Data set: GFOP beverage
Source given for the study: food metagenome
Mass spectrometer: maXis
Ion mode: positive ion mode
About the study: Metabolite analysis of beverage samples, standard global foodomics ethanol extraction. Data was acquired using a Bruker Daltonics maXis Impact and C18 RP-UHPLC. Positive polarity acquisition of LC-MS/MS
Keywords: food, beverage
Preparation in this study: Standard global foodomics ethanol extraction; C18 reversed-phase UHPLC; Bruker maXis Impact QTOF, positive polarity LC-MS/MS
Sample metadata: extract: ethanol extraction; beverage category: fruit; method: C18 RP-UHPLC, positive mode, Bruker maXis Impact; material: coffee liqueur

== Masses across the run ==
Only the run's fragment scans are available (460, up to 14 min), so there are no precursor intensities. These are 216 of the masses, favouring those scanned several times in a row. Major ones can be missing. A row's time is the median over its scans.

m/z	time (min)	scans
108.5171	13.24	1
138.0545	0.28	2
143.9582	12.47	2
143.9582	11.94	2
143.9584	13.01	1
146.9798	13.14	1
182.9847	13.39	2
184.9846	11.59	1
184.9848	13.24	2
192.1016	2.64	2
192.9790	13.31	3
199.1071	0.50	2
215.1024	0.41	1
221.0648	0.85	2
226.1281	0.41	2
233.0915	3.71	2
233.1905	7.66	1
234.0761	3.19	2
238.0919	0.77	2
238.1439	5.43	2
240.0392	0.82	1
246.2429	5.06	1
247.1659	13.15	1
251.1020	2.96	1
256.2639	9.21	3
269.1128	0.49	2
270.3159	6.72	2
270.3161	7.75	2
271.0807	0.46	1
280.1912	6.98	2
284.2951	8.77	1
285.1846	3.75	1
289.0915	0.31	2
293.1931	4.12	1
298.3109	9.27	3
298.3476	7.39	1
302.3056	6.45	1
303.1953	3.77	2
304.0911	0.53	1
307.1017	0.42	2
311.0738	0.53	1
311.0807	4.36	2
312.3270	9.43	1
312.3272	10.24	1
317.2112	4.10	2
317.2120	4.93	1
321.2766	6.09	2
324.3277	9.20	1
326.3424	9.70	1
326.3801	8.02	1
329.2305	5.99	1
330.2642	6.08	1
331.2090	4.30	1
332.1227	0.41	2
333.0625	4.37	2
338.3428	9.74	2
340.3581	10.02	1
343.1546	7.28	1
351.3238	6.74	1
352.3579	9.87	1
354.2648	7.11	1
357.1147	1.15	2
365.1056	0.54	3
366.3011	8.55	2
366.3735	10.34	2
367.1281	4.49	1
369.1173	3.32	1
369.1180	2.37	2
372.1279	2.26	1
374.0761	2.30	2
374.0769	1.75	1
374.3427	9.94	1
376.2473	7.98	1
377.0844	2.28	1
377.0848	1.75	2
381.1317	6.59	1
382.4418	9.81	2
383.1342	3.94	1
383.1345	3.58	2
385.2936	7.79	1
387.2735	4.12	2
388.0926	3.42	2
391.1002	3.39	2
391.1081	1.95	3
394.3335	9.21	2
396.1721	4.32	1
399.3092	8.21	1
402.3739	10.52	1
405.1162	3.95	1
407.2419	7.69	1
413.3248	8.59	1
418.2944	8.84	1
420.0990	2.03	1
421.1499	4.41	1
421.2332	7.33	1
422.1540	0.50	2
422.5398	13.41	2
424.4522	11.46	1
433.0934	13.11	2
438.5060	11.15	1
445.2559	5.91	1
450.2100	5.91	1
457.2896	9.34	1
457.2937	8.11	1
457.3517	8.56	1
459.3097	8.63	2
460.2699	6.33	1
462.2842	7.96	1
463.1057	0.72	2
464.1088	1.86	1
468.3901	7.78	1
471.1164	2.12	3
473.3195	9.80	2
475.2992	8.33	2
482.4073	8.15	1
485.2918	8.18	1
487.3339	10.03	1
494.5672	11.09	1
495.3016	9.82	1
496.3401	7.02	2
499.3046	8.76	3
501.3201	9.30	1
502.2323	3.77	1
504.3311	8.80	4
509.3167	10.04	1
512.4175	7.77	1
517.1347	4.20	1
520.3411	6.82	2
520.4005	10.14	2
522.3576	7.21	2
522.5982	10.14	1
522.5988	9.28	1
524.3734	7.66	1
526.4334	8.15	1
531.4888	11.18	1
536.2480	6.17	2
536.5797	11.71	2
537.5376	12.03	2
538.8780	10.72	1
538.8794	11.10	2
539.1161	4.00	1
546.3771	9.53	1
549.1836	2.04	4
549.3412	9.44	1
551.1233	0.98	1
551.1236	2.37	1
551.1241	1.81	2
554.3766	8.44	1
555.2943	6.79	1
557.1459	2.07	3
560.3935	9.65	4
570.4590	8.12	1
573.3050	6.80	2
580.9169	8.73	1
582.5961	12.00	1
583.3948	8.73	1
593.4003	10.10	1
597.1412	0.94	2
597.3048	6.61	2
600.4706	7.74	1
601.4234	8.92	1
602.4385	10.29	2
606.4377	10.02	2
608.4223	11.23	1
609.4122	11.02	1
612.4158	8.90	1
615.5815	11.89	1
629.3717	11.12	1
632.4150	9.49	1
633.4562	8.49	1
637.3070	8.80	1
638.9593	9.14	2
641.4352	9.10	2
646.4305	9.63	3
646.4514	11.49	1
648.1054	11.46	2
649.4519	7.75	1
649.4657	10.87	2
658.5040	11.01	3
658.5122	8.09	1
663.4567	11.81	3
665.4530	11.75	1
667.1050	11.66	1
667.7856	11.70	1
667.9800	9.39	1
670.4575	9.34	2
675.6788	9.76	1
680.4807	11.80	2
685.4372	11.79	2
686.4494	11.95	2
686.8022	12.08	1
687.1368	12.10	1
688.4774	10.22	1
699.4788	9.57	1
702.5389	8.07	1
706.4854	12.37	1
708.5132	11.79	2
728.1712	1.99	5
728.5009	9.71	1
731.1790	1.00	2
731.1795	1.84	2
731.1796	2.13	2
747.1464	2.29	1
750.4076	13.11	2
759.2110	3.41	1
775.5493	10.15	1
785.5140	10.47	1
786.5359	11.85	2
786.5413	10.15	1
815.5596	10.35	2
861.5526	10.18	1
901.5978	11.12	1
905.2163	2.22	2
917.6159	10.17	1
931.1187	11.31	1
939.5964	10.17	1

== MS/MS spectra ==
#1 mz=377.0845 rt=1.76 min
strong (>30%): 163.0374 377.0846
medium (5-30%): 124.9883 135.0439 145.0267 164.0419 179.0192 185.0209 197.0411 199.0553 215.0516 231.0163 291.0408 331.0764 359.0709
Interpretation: Level 3: C16H18O9 | [M+Na]+ | Chlorogenic Acid or isomer | O=C(C=Cc1ccc(O)c(O)c1)OC1CC(O)(C(=O)O)CC(O)C1O The isomer Cryptochlorogenic acid (O=C(C=Cc1ccc(O)c(O)c1)OC1C(O)CC(O)(C(=O)O)CC1O) fits about as well.
Annotated peaks:
  135.0439 C8H7O2+
  185.0209 C9H6NaO3+
  197.0411 C7H10NaO5+
  215.0516 C7H12NaO6+
  377.0846 precursor

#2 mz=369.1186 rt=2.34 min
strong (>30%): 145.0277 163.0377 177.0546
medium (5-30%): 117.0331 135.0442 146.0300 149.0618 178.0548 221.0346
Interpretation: Tentatively 3-O-Feruloylquinic acid, COc1cc(C=CC(=O)OC2CC(O)(C(=O)O)CC(O)C2O)ccc1O (C17H20O9, [M+H]+). Likely class: Organooxygen compounds.
Chance of each structure for C17H20O9 [M+H]+:
  52% 3-O-Feruloylquinic acid, COc1cc(C=CC(=O)OC2CC(O)(C(=O)O)CC(O)C2O)ccc1O
  8% COc1ccc(C=CC(=O)OC2CC(O)(C(=O)O)CC(O)C2O)cc1O
  4% 4-Feruloylquinic acid, COc1cc(C=CC(=O)OC2C(O)CC(O)(C(=O)O)CC2O)ccc1O
  36% not listed
Annotated peaks:
  117.0331 C8H5O+
  135.0442 C8H7O2+
  145.0277 C9H5O2+
  163.0377 C9H7O3+
  177.0546 C10H9O3+

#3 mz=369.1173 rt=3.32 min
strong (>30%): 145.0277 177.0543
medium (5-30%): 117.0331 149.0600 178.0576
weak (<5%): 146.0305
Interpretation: Level 2: 4-Feruloylquinic acid | C17H20O9 | [M+H]+ | COc1cc(C=CC(=O)OC2C(O)CC(O)(C(=O)O)CC2O)ccc1O Ambiguous: 3-O-Feruloylquinic acid (COc1cc(C=CC(=O)OC2CC(O)(C(=O)O)CC(O)C2O)ccc1O) fits too.
Annotated peaks:
  117.0331 C8H5O+
  145.0277 C9H5O2+
  149.0600 C9H9O2+
  177.0543 C10H9O3+

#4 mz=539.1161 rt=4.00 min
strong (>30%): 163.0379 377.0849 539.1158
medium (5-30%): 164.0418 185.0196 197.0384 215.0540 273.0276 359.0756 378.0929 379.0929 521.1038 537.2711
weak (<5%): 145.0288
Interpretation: Isochlorogenic acid A, O=C(C=Cc1ccc(O)c(O)c1)OC1CC(O)(C(=O)O)CC(OC(=O)C=Cc2ccc(O)c(O)c2)C1O or a close isomer (C25H24O12, [M+Na]+).
Chance of each structure for C25H24O12 [M+Na]+:
  28% Isochlorogenic acid A, O=C(C=Cc1ccc(O)c(O)c1)OC1CC(O)(C(=O)O)CC(OC(=O)C=Cc2ccc(O)c(O)c2)C1O
  12% O=C(C=Cc1ccc(O)c(O)c1)OC1CC(OC(=O)C=Cc2ccc(O)c(O)c2)C(O)C(O)(C(=O)O)C1
  9% 1,4-Dicaffeoylquinic acid, O=C(C=Cc1ccc(O)c(O)c1)OC1C(O)CC(OC(=O)C=Cc2ccc(O)c(O)c2)(C(=O)O)CC1O
  6% O=C(C=Cc1ccc(O)c(O)c1)OC1CCC(OC(=O)C=Cc2ccc(O)c(O)c2)(C(=O)O)C(O)C1O
  5% O=C(C=Cc1ccc(O)c(O)c1)OC1CC(O)(C(=O)O)CC(O)C1OC(=O)C=Cc1cccc(O)c1O
  40% not listed
Annotated peaks:
  145.0288 C9H5O2+
  185.0196 C9H6NaO3+
  521.1038 C25H22NaO11+ loss of H2O
  539.1158 precursor

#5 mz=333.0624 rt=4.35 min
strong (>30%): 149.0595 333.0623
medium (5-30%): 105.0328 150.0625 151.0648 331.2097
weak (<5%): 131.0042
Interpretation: Likely Sulfadimethoxine, COc1cc(NS(=O)(=O)c2ccc(N)cc2)nc(OC)n1 (C12H14N4O4S, [M+Na]+). This ion alone may not settle the call.
Annotated peaks:
  105.0328 C7H5O+
  149.0595 C9H9O2+
  333.0623 precursor

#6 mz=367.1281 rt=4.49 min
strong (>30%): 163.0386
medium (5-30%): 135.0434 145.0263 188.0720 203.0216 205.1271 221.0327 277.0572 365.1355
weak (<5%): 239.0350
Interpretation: Likely N-Caffeoyltryptophan, O=C(C=Cc1ccc(O)c(O)c1)NC(Cc1c[nH]c2ccccc12)C(=O)O (C20H18N2O5, [M+H]+).
Chance of each structure for C20H18N2O5 [M+H]+:
  75% N-Caffeoyltryptophan, O=C(C=Cc1ccc(O)c(O)c1)NC(Cc1c[nH]c2ccccc12)C(=O)O
  3% NC(Cc1c[nH]c2ccccc12)C(=O)OC(=O)C=Cc1ccc(O)c(O)c1
  22% not listed
Annotated peaks:
  135.0434 C8H7O2+
  163.0386 C9H7O3+ caffeoyl acylium
  188.0720 C11H10NO2+
  277.0572 C16H9N2O3+ loss of C4H10O2

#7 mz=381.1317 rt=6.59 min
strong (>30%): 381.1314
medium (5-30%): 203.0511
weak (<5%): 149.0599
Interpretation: Likely Triethylene glycol dibenzoate, O=C(OCCOCCOCCOC(=O)c1ccccc1)c1ccccc1 (C20H22O6, [M+Na]+). This ion alone may not settle the call.
Annotated peaks:
  149.0599 C9H9O2+
  203.0511 C6H12NaO6+
  381.1314 precursor

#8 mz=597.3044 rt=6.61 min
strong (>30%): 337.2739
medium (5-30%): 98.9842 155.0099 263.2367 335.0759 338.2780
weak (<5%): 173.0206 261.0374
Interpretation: A weak lead: LPI 18:2, C27H49O12P, [M+H]+.
Annotated peaks:
  98.9842 H4O4P+
  155.0099 C3H8O5P+
  173.0206 C3H10O6P+
  263.2367 C18H31O+
  335.0759 C9H20O11P+
  337.2739 C21H37O3+

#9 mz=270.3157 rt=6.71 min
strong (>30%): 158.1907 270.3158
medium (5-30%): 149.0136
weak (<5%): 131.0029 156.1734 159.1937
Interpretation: Likely Dimethyldioctylammonium, CCCCCCCC[N+](C)(C)CCCCCCCC (C18H40N, [M]+). Likely class: Organonitrogen compounds.
Chance of each structure for C18H40N [M]+:
  82% Dimethyldioctylammonium, CCCCCCCC[N+](C)(C)CCCCCCCC
  18% not listed
Annotated peaks:
  156.1734 C10H22N+
  158.1907 C10H24N+
  270.3158 precursor

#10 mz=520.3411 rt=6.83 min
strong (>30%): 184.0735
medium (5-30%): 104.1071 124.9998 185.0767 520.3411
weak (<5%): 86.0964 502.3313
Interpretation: Level 3: LPC 18:2 | C26H50NO7P | [M+H]+. The chain is known only by its carbons and double bonds.
Annotated peaks:
  86.0964 C5H12N+
  104.1071 C5H14NO+
  124.9998 C2H6O4P+
  502.3313 C26H49NO6P+ loss of H2O
  520.3411 precursor

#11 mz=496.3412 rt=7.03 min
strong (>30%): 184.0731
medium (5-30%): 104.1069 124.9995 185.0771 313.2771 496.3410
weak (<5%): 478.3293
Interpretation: Fragments are those of a lysophosphatidylcholine. Mass fits LPC 16:0, C24H50NO7P, as [M+H]+.
Annotated peaks:
  104.1069 C5H14NO+
  124.9995 C2H6O4P+
  184.0731 C5H15NO4P+
  478.3293 C24H49NO6P+ loss of H2O
  496.3410 precursor

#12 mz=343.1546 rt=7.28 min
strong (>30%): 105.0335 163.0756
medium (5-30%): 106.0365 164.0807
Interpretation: Tentatively Di(propylene glycol) dibenzoate, CC(COCC(C)OC(=O)c1ccccc1)OC(=O)c1ccccc1 (C20H22O5, [M+H]+).
Chance of each structure for C20H22O5 [M+H]+:
  61% Di(propylene glycol) dibenzoate, CC(COCC(C)OC(=O)c1ccccc1)OC(=O)c1ccccc1
  11% 2-(2-benzoyloxypropoxy)propyl benzoate, CC(COC(=O)c1ccccc1)OCC(C)OC(=O)c1ccccc1
  10% 3-(3-benzoyloxypropoxy)propyl benzoate, O=C(OCCCOCCCOC(=O)c1ccccc1)c1ccccc1
  9% 2-(1-benzoyloxypropan-2-yloxy)propyl benzoate, CC(COC(=O)c1ccccc1)OC(C)COC(=O)c1ccccc1
  9% not listed
Annotated peaks:
  105.0335 C7H5O+
  163.0756 C10H11O2+

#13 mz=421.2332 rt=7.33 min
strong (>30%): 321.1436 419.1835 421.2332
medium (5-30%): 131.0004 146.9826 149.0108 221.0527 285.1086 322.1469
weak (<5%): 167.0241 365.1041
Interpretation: Likely Tri(butoxyethyl)phosphate, CCCCOCCOP(=O)(OCCOCCCC)OCCOCCCC (C18H39O7P, [M+Na]+).

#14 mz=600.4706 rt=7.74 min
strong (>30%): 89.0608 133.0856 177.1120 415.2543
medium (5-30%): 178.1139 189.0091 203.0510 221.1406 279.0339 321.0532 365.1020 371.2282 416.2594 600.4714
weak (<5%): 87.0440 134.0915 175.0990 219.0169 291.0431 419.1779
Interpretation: [M+NH4]+ of C30H62O10; probably Polidocanol, CCCCCCCCCCCCOCCOCCOCCOCCOCCOCCOCCOCCOCCO or a near isomer. Likely class: Organooxygen compounds.
Annotated peaks:
  87.0440 C4H7O2+
  89.0608 C4H9O2+
  133.0856 C6H13O3+
  177.1120 C8H17O4+
  371.2282 C16H35O9+
  415.2543 C18H39O10+
  600.4714 precursor

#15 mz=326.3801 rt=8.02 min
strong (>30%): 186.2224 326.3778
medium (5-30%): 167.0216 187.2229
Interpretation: Tentatively Didecyl-dimethylammonium, CCCCCCCCCC[N+](C)(C)CCCCCCCCCC or a related isomer (C22H48N, [M]+).
Annotated peaks:
  186.2224 C12H28N+
  326.3778 precursor

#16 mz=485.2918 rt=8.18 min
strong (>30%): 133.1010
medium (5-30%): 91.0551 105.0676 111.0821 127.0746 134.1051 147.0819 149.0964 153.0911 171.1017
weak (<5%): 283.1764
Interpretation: Level 3: C29H40O6 | [M+H]+ | CCCc1ccc(C2OC(CCC)C3OC(c4ccc(CCC)cc4)OC(C(O)CO)C3O2)cc1 or isomer.
Annotated peaks:
  91.0551 C7H7+
  133.1010 C10H13+
  149.0964 C10H13O+
  153.0911 C9H13O2+

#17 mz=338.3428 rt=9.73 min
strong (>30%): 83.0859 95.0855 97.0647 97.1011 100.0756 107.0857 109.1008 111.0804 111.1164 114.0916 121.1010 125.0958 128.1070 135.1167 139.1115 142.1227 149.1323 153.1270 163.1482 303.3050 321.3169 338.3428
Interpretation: Lipid FA 22:1 amide (C22H43NO, [M+H]+), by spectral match. The chain is known only by its carbons and double bonds.
Annotated peaks:
  83.0859 C6H11+
  95.0855 C7H11+
  97.0647 C6H9O+
  97.1011 C7H13+
  100.0756 C5H10NO+
  107.0857 C8H11+
  109.1008 C8H13+
  111.0804 C7H11O+
  111.1164 C8H15+
  114.0916 C6H12NO+
  121.1010 C9H13+
  125.0958 C8H13O+
  128.1070 C7H14NO+
  135.1167 C10H15+
  139.1115 C9H15O+
  142.1227 C8H16NO+
  149.1323 C11H17+
  153.1270 C10H17O+
  163.1482 C12H19+
  303.3050 C22H39+ loss of H2O + NH3
  321.3169 C22H41O+ loss of NH3
  338.3428 precursor

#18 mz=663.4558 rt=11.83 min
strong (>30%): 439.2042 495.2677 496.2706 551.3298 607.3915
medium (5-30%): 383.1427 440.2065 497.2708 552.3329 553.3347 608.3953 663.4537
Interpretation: Neutral formula C42H63O4P ([M+H]+); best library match Tris(2,4-di-tert-butylphenyl)phosphate, SMILES CC(C)(C)c1ccc(OP(=O)(Oc2ccc(C(C)(C)C)cc2C(C)(C)C)Oc2ccc(C(C)(C)C)cc2C(C)(C)C)c(C(C)(C)C)c1.
Annotated peaks:
  383.1427 C22H24O4P+
  439.2042 C26H32O4P+
  495.2677 C30H40O4P+
  551.3298 C34H48O4P+
  607.3915 C38H56O4P+ loss of C4H8
  663.4537 precursor

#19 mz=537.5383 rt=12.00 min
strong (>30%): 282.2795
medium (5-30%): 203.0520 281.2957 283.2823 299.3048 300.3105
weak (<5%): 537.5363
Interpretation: Tentatively N-[2-(hexadecanoylamino)ethyl]hexadecanamide, CCCCCCCCCCCCCCCC(=O)NCCNC(=O)CCCCCCCCCCCCCCC or a related isomer (C34H68N2O2, [M+H]+). Likely class: Fatty Acyls.
Annotated peaks:
  281.2957 C18H37N2+
  282.2795 C18H36NO+
  299.3048 C18H39N2O+
  537.5363 precursor

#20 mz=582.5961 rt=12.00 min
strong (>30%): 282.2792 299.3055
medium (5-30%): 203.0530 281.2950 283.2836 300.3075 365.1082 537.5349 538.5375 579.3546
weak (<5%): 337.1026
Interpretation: [M+NH4]+ of C36H72N2O2; probably N-[2-(hexadecanoylamino)ethyl]octadecanamide, CCCCCCCCCCCCCCCCCC(=O)NCCNC(=O)CCCCCCCCCCCCCCC or a near isomer.
Annotated peaks:
  281.2950 C18H37N2+
  282.2792 C18H36NO+
  299.3055 C18H39N2O+
  537.5349 C34H69N2O2+ loss of C2H7N

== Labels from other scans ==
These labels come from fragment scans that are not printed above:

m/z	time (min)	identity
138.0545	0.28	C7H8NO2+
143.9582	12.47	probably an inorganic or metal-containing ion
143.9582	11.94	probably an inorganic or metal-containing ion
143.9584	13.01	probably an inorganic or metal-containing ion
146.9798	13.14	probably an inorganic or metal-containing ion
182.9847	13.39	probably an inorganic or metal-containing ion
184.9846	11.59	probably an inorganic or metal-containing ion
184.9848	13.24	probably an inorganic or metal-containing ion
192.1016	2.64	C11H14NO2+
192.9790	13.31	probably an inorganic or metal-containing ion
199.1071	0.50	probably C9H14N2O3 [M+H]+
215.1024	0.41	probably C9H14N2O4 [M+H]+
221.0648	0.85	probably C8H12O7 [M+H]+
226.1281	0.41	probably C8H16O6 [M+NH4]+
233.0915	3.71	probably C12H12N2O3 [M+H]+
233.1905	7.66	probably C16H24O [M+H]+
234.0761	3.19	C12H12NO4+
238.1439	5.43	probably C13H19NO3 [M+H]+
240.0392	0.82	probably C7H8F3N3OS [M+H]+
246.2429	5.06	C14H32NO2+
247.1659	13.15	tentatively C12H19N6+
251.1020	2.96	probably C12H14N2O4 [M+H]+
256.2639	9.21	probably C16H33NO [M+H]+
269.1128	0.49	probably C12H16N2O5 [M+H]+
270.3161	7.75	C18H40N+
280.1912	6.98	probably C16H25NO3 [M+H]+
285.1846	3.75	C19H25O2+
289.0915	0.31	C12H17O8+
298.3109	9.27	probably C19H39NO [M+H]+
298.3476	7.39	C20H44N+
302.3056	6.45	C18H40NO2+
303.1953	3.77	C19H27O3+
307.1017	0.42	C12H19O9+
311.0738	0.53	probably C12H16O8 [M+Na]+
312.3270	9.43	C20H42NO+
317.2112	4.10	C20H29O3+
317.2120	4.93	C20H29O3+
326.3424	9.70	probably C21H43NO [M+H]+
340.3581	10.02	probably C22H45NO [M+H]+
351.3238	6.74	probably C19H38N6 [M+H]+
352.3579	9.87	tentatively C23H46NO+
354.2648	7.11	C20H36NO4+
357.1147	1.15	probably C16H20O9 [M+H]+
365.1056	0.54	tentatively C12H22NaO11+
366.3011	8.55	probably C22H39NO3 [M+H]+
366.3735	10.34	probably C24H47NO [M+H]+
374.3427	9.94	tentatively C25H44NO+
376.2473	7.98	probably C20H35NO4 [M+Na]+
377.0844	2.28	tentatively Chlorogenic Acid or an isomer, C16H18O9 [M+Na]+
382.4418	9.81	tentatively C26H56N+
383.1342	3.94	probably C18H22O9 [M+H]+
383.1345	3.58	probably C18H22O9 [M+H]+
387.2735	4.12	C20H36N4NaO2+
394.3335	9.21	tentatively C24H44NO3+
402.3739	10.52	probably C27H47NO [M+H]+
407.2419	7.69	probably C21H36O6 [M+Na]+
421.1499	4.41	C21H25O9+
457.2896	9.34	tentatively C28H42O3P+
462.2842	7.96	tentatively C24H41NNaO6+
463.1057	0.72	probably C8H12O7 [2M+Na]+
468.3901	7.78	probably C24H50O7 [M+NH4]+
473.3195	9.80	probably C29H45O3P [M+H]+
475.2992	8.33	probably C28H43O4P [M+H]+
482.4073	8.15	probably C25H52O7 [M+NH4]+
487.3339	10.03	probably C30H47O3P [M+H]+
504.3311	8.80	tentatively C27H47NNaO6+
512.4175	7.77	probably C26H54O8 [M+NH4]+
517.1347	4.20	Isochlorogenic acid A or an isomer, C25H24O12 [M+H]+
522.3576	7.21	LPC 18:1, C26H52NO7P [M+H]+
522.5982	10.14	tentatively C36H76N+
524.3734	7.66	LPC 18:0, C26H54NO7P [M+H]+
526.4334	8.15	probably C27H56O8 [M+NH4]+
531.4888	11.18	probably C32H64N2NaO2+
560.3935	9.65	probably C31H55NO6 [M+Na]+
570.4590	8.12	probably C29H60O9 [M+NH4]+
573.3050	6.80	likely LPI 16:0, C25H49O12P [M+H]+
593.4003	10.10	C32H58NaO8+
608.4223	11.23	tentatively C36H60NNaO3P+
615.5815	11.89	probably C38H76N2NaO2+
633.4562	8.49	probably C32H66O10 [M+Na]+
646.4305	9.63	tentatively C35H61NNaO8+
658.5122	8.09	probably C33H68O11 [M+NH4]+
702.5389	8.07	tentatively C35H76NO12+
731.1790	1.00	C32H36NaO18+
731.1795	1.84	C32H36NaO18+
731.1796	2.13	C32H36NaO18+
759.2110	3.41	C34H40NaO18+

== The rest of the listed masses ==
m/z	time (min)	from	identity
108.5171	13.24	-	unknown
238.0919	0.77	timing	probably [M+NH4]+ of the molecule that gives 221.0648 (C8H12O7)
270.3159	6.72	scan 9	likely Dimethyldioctylammonium, C18H40N [M]+, usually a lab contaminant
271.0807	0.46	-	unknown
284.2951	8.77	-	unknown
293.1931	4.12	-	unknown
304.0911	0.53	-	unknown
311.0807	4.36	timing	probably [M+H]+ of the molecule that gives 333.0625 (likely Sulfadimethoxine), often an added standard
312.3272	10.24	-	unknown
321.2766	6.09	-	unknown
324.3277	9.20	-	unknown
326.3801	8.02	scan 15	tentatively Didecyl-dimethylammonium or an isomer, C22H48N [M]+, usually a lab contaminant
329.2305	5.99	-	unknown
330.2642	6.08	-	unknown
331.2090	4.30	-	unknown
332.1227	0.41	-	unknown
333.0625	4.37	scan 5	likely Sulfadimethoxine, C12H14N4O4S [M+Na]+, often an added standard
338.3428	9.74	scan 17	putatively FA 22:1 amide, C22H43NO [M+H]+, usually a lab contaminant
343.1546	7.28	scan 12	tentatively Di(propylene glycol) dibenzoate, C20H22O5 [M+H]+, usually a lab contaminant
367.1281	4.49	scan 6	likely N-Caffeoyltryptophan, C20H18N2O5 [M+H]+
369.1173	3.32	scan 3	putatively 4-Feruloylquinic acid or an isomer, C17H20O9 [M+H]+
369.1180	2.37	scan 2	tentatively 3-O-Feruloylquinic acid, C17H20O9 [M+H]+
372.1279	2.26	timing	probably [M+NH4]+ of the molecule that gives 377.0844 (tentatively Chlorogenic Acid or an isomer)
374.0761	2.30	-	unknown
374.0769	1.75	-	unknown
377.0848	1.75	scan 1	tentatively Chlorogenic Acid or an isomer, C16H18O9 [M+Na]+
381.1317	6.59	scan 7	likely Triethylene glycol dibenzoate, C20H22O6 [M+Na]+, usually a lab contaminant
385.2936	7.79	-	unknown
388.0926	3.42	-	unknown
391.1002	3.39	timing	probably [M+Na]+ of the molecule that gives 369.1173 (putatively 4-Feruloylquinic acid or an isomer)
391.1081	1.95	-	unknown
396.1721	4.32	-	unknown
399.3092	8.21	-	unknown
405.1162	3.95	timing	probably [M+Na]+ of the molecule that gives 383.1342 (C18H22O9)
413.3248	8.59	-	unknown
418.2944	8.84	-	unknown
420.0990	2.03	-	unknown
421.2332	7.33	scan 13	likely Tri(butoxyethyl)phosphate, C18H39O7P [M+Na]+, usually a lab contaminant
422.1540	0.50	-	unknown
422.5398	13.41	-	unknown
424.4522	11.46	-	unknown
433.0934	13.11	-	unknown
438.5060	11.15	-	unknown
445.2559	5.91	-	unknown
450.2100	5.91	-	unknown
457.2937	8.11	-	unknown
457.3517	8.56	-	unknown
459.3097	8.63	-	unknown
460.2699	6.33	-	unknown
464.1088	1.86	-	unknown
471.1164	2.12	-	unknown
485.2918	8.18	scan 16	tentatively CCCc1ccc(C2OC(C(O)CO)C3OC(c4ccc(CCC)cc4)OC(CCC)C3O2)cc1 or an isomer, C29H40O6 [M+H]+
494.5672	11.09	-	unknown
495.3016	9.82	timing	probably [M+Na]+ of the molecule that gives 473.3195 (C29H45O3P)
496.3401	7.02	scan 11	LPC 16:0, C24H50NO7P [M+H]+
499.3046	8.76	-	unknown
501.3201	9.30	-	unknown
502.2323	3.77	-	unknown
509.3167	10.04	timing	probably [M+Na]+ of the molecule that gives 487.3339 (C30H47O3P)
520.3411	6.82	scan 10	LPC 18:2, C26H50NO7P [M+H]+
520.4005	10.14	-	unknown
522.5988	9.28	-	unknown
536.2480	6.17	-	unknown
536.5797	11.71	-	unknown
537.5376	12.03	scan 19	tentatively N-[2-(hexadecanoylamino)ethyl]hexadecanamide or an isomer, C34H68N2O2 [M+H]+, usually a lab contaminant
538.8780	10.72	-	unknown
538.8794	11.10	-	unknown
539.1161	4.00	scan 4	Isochlorogenic acid A or an isomer, C25H24O12 [M+Na]+
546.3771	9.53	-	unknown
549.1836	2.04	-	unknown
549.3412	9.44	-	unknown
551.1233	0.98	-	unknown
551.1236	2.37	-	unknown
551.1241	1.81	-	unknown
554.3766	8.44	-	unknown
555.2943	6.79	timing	probably [M+H-H2O]+ of the molecule that gives 573.3050 (likely LPI 16:0)
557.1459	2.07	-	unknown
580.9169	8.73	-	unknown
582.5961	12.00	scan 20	likely N-[2-(hexadecanoylamino)ethyl]octadecanamide or an isomer, C36H72N2O2 [M+NH4]+, usually a lab contaminant
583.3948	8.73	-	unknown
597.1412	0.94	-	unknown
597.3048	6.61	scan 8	tentatively LPI 18:2, C27H49O12P [M+H]+
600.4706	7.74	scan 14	likely Polidocanol or an isomer, C30H62O10 [M+NH4]+, usually a lab contaminant
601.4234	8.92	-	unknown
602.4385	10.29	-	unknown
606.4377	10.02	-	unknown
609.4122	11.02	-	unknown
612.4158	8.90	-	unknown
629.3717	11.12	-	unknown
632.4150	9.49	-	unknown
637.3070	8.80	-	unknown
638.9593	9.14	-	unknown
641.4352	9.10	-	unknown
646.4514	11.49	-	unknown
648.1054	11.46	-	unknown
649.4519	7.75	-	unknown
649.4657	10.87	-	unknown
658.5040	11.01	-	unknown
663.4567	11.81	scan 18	putatively Tris(2,4-di-tert-butylphenyl)phosphate, C42H63O4P [M+H]+, usually a lab contaminant
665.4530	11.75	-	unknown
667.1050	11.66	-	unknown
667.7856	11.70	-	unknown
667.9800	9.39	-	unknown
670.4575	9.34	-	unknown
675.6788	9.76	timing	probably [2M+H]+ of the molecule that gives 338.3428 (putatively FA 22:1 amide), usually a lab contaminant
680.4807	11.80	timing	probably [M+NH4]+ of the molecule that gives 663.4567 (putatively Tris(2,4-di-tert-butylphenyl)phosphate), usually a lab contaminant
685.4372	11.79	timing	probably [M+Na]+ of the molecule that gives 663.4567 (putatively Tris(2,4-di-tert-butylphenyl)phosphate), usually a lab contaminant
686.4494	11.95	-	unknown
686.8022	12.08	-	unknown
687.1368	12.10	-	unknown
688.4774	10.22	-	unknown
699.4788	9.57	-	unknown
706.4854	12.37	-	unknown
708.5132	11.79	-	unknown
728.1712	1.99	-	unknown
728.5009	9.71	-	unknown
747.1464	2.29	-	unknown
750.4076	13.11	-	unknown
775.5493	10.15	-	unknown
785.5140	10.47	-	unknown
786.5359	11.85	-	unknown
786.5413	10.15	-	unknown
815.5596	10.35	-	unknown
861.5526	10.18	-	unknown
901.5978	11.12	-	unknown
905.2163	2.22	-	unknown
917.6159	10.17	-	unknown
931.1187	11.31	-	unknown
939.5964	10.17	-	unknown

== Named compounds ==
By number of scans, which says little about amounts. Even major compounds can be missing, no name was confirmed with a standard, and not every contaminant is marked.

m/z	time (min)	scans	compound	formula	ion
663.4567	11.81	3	putatively Tris(2,4-di-tert-butylphenyl)phosphate, usually a lab contaminant	C42H63O4P	[M+H]+
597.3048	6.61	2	tentatively LPI 18:2	C27H49O12P	[M+H]+
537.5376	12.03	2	tentatively N-[2-(hexadecanoylamino)ethyl]hexadecanamide or an isomer, usually a lab contaminant	C34H68N2O2	[M+H]+
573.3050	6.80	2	likely LPI 16:0	C25H49O12P	[M+H]+
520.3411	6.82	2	LPC 18:2	C26H50NO7P	[M+H]+
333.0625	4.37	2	likely Sulfadimethoxine, often an added standard	C12H14N4O4S	[M+Na]+
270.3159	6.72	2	likely Dimethyldioctylammonium, usually a lab contaminant	C18H40N	[M]+
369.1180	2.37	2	tentatively 3-O-Feruloylquinic acid	C17H20O9	[M+H]+
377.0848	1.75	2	tentatively Chlorogenic Acid or an isomer	C16H18O9	[M+Na]+
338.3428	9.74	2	putatively FA 22:1 amide, usually a lab contaminant	C22H43NO	[M+H]+
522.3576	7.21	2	LPC 18:1	C26H52NO7P	[M+H]+
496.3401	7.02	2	LPC 16:0	C24H50NO7P	[M+H]+
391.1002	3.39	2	putatively 4-Feruloylquinic acid or an isomer	C17H20O9	probably [M+Na]+
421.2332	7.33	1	likely Tri(butoxyethyl)phosphate, usually a lab contaminant	C18H39O7P	[M+Na]+
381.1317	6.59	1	likely Triethylene glycol dibenzoate, usually a lab contaminant	C20H22O6	[M+Na]+
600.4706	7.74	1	likely Polidocanol or an isomer, usually a lab contaminant	C30H62O10	[M+NH4]+
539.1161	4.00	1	Isochlorogenic acid A or an isomer	C25H24O12	[M+Na]+
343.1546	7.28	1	tentatively Di(propylene glycol) dibenzoate, usually a lab contaminant	C20H22O5	[M+H]+
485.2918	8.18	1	tentatively CCCc1ccc(C2OC(C(O)CO)C3OC(c4ccc(CCC)cc4)OC(CCC)C3O2)cc1 or an isomer	C29H40O6	[M+H]+
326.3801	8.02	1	tentatively Didecyl-dimethylammonium or an isomer, usually a lab contaminant	C22H48N	[M]+
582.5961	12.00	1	likely N-[2-(hexadecanoylamino)ethyl]octadecanamide or an isomer, usually a lab contaminant	C36H72N2O2	[M+NH4]+
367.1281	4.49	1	likely N-Caffeoyltryptophan	C20H18N2O5	[M+H]+
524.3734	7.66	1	LPC 18:0	C26H54NO7P	[M+H]+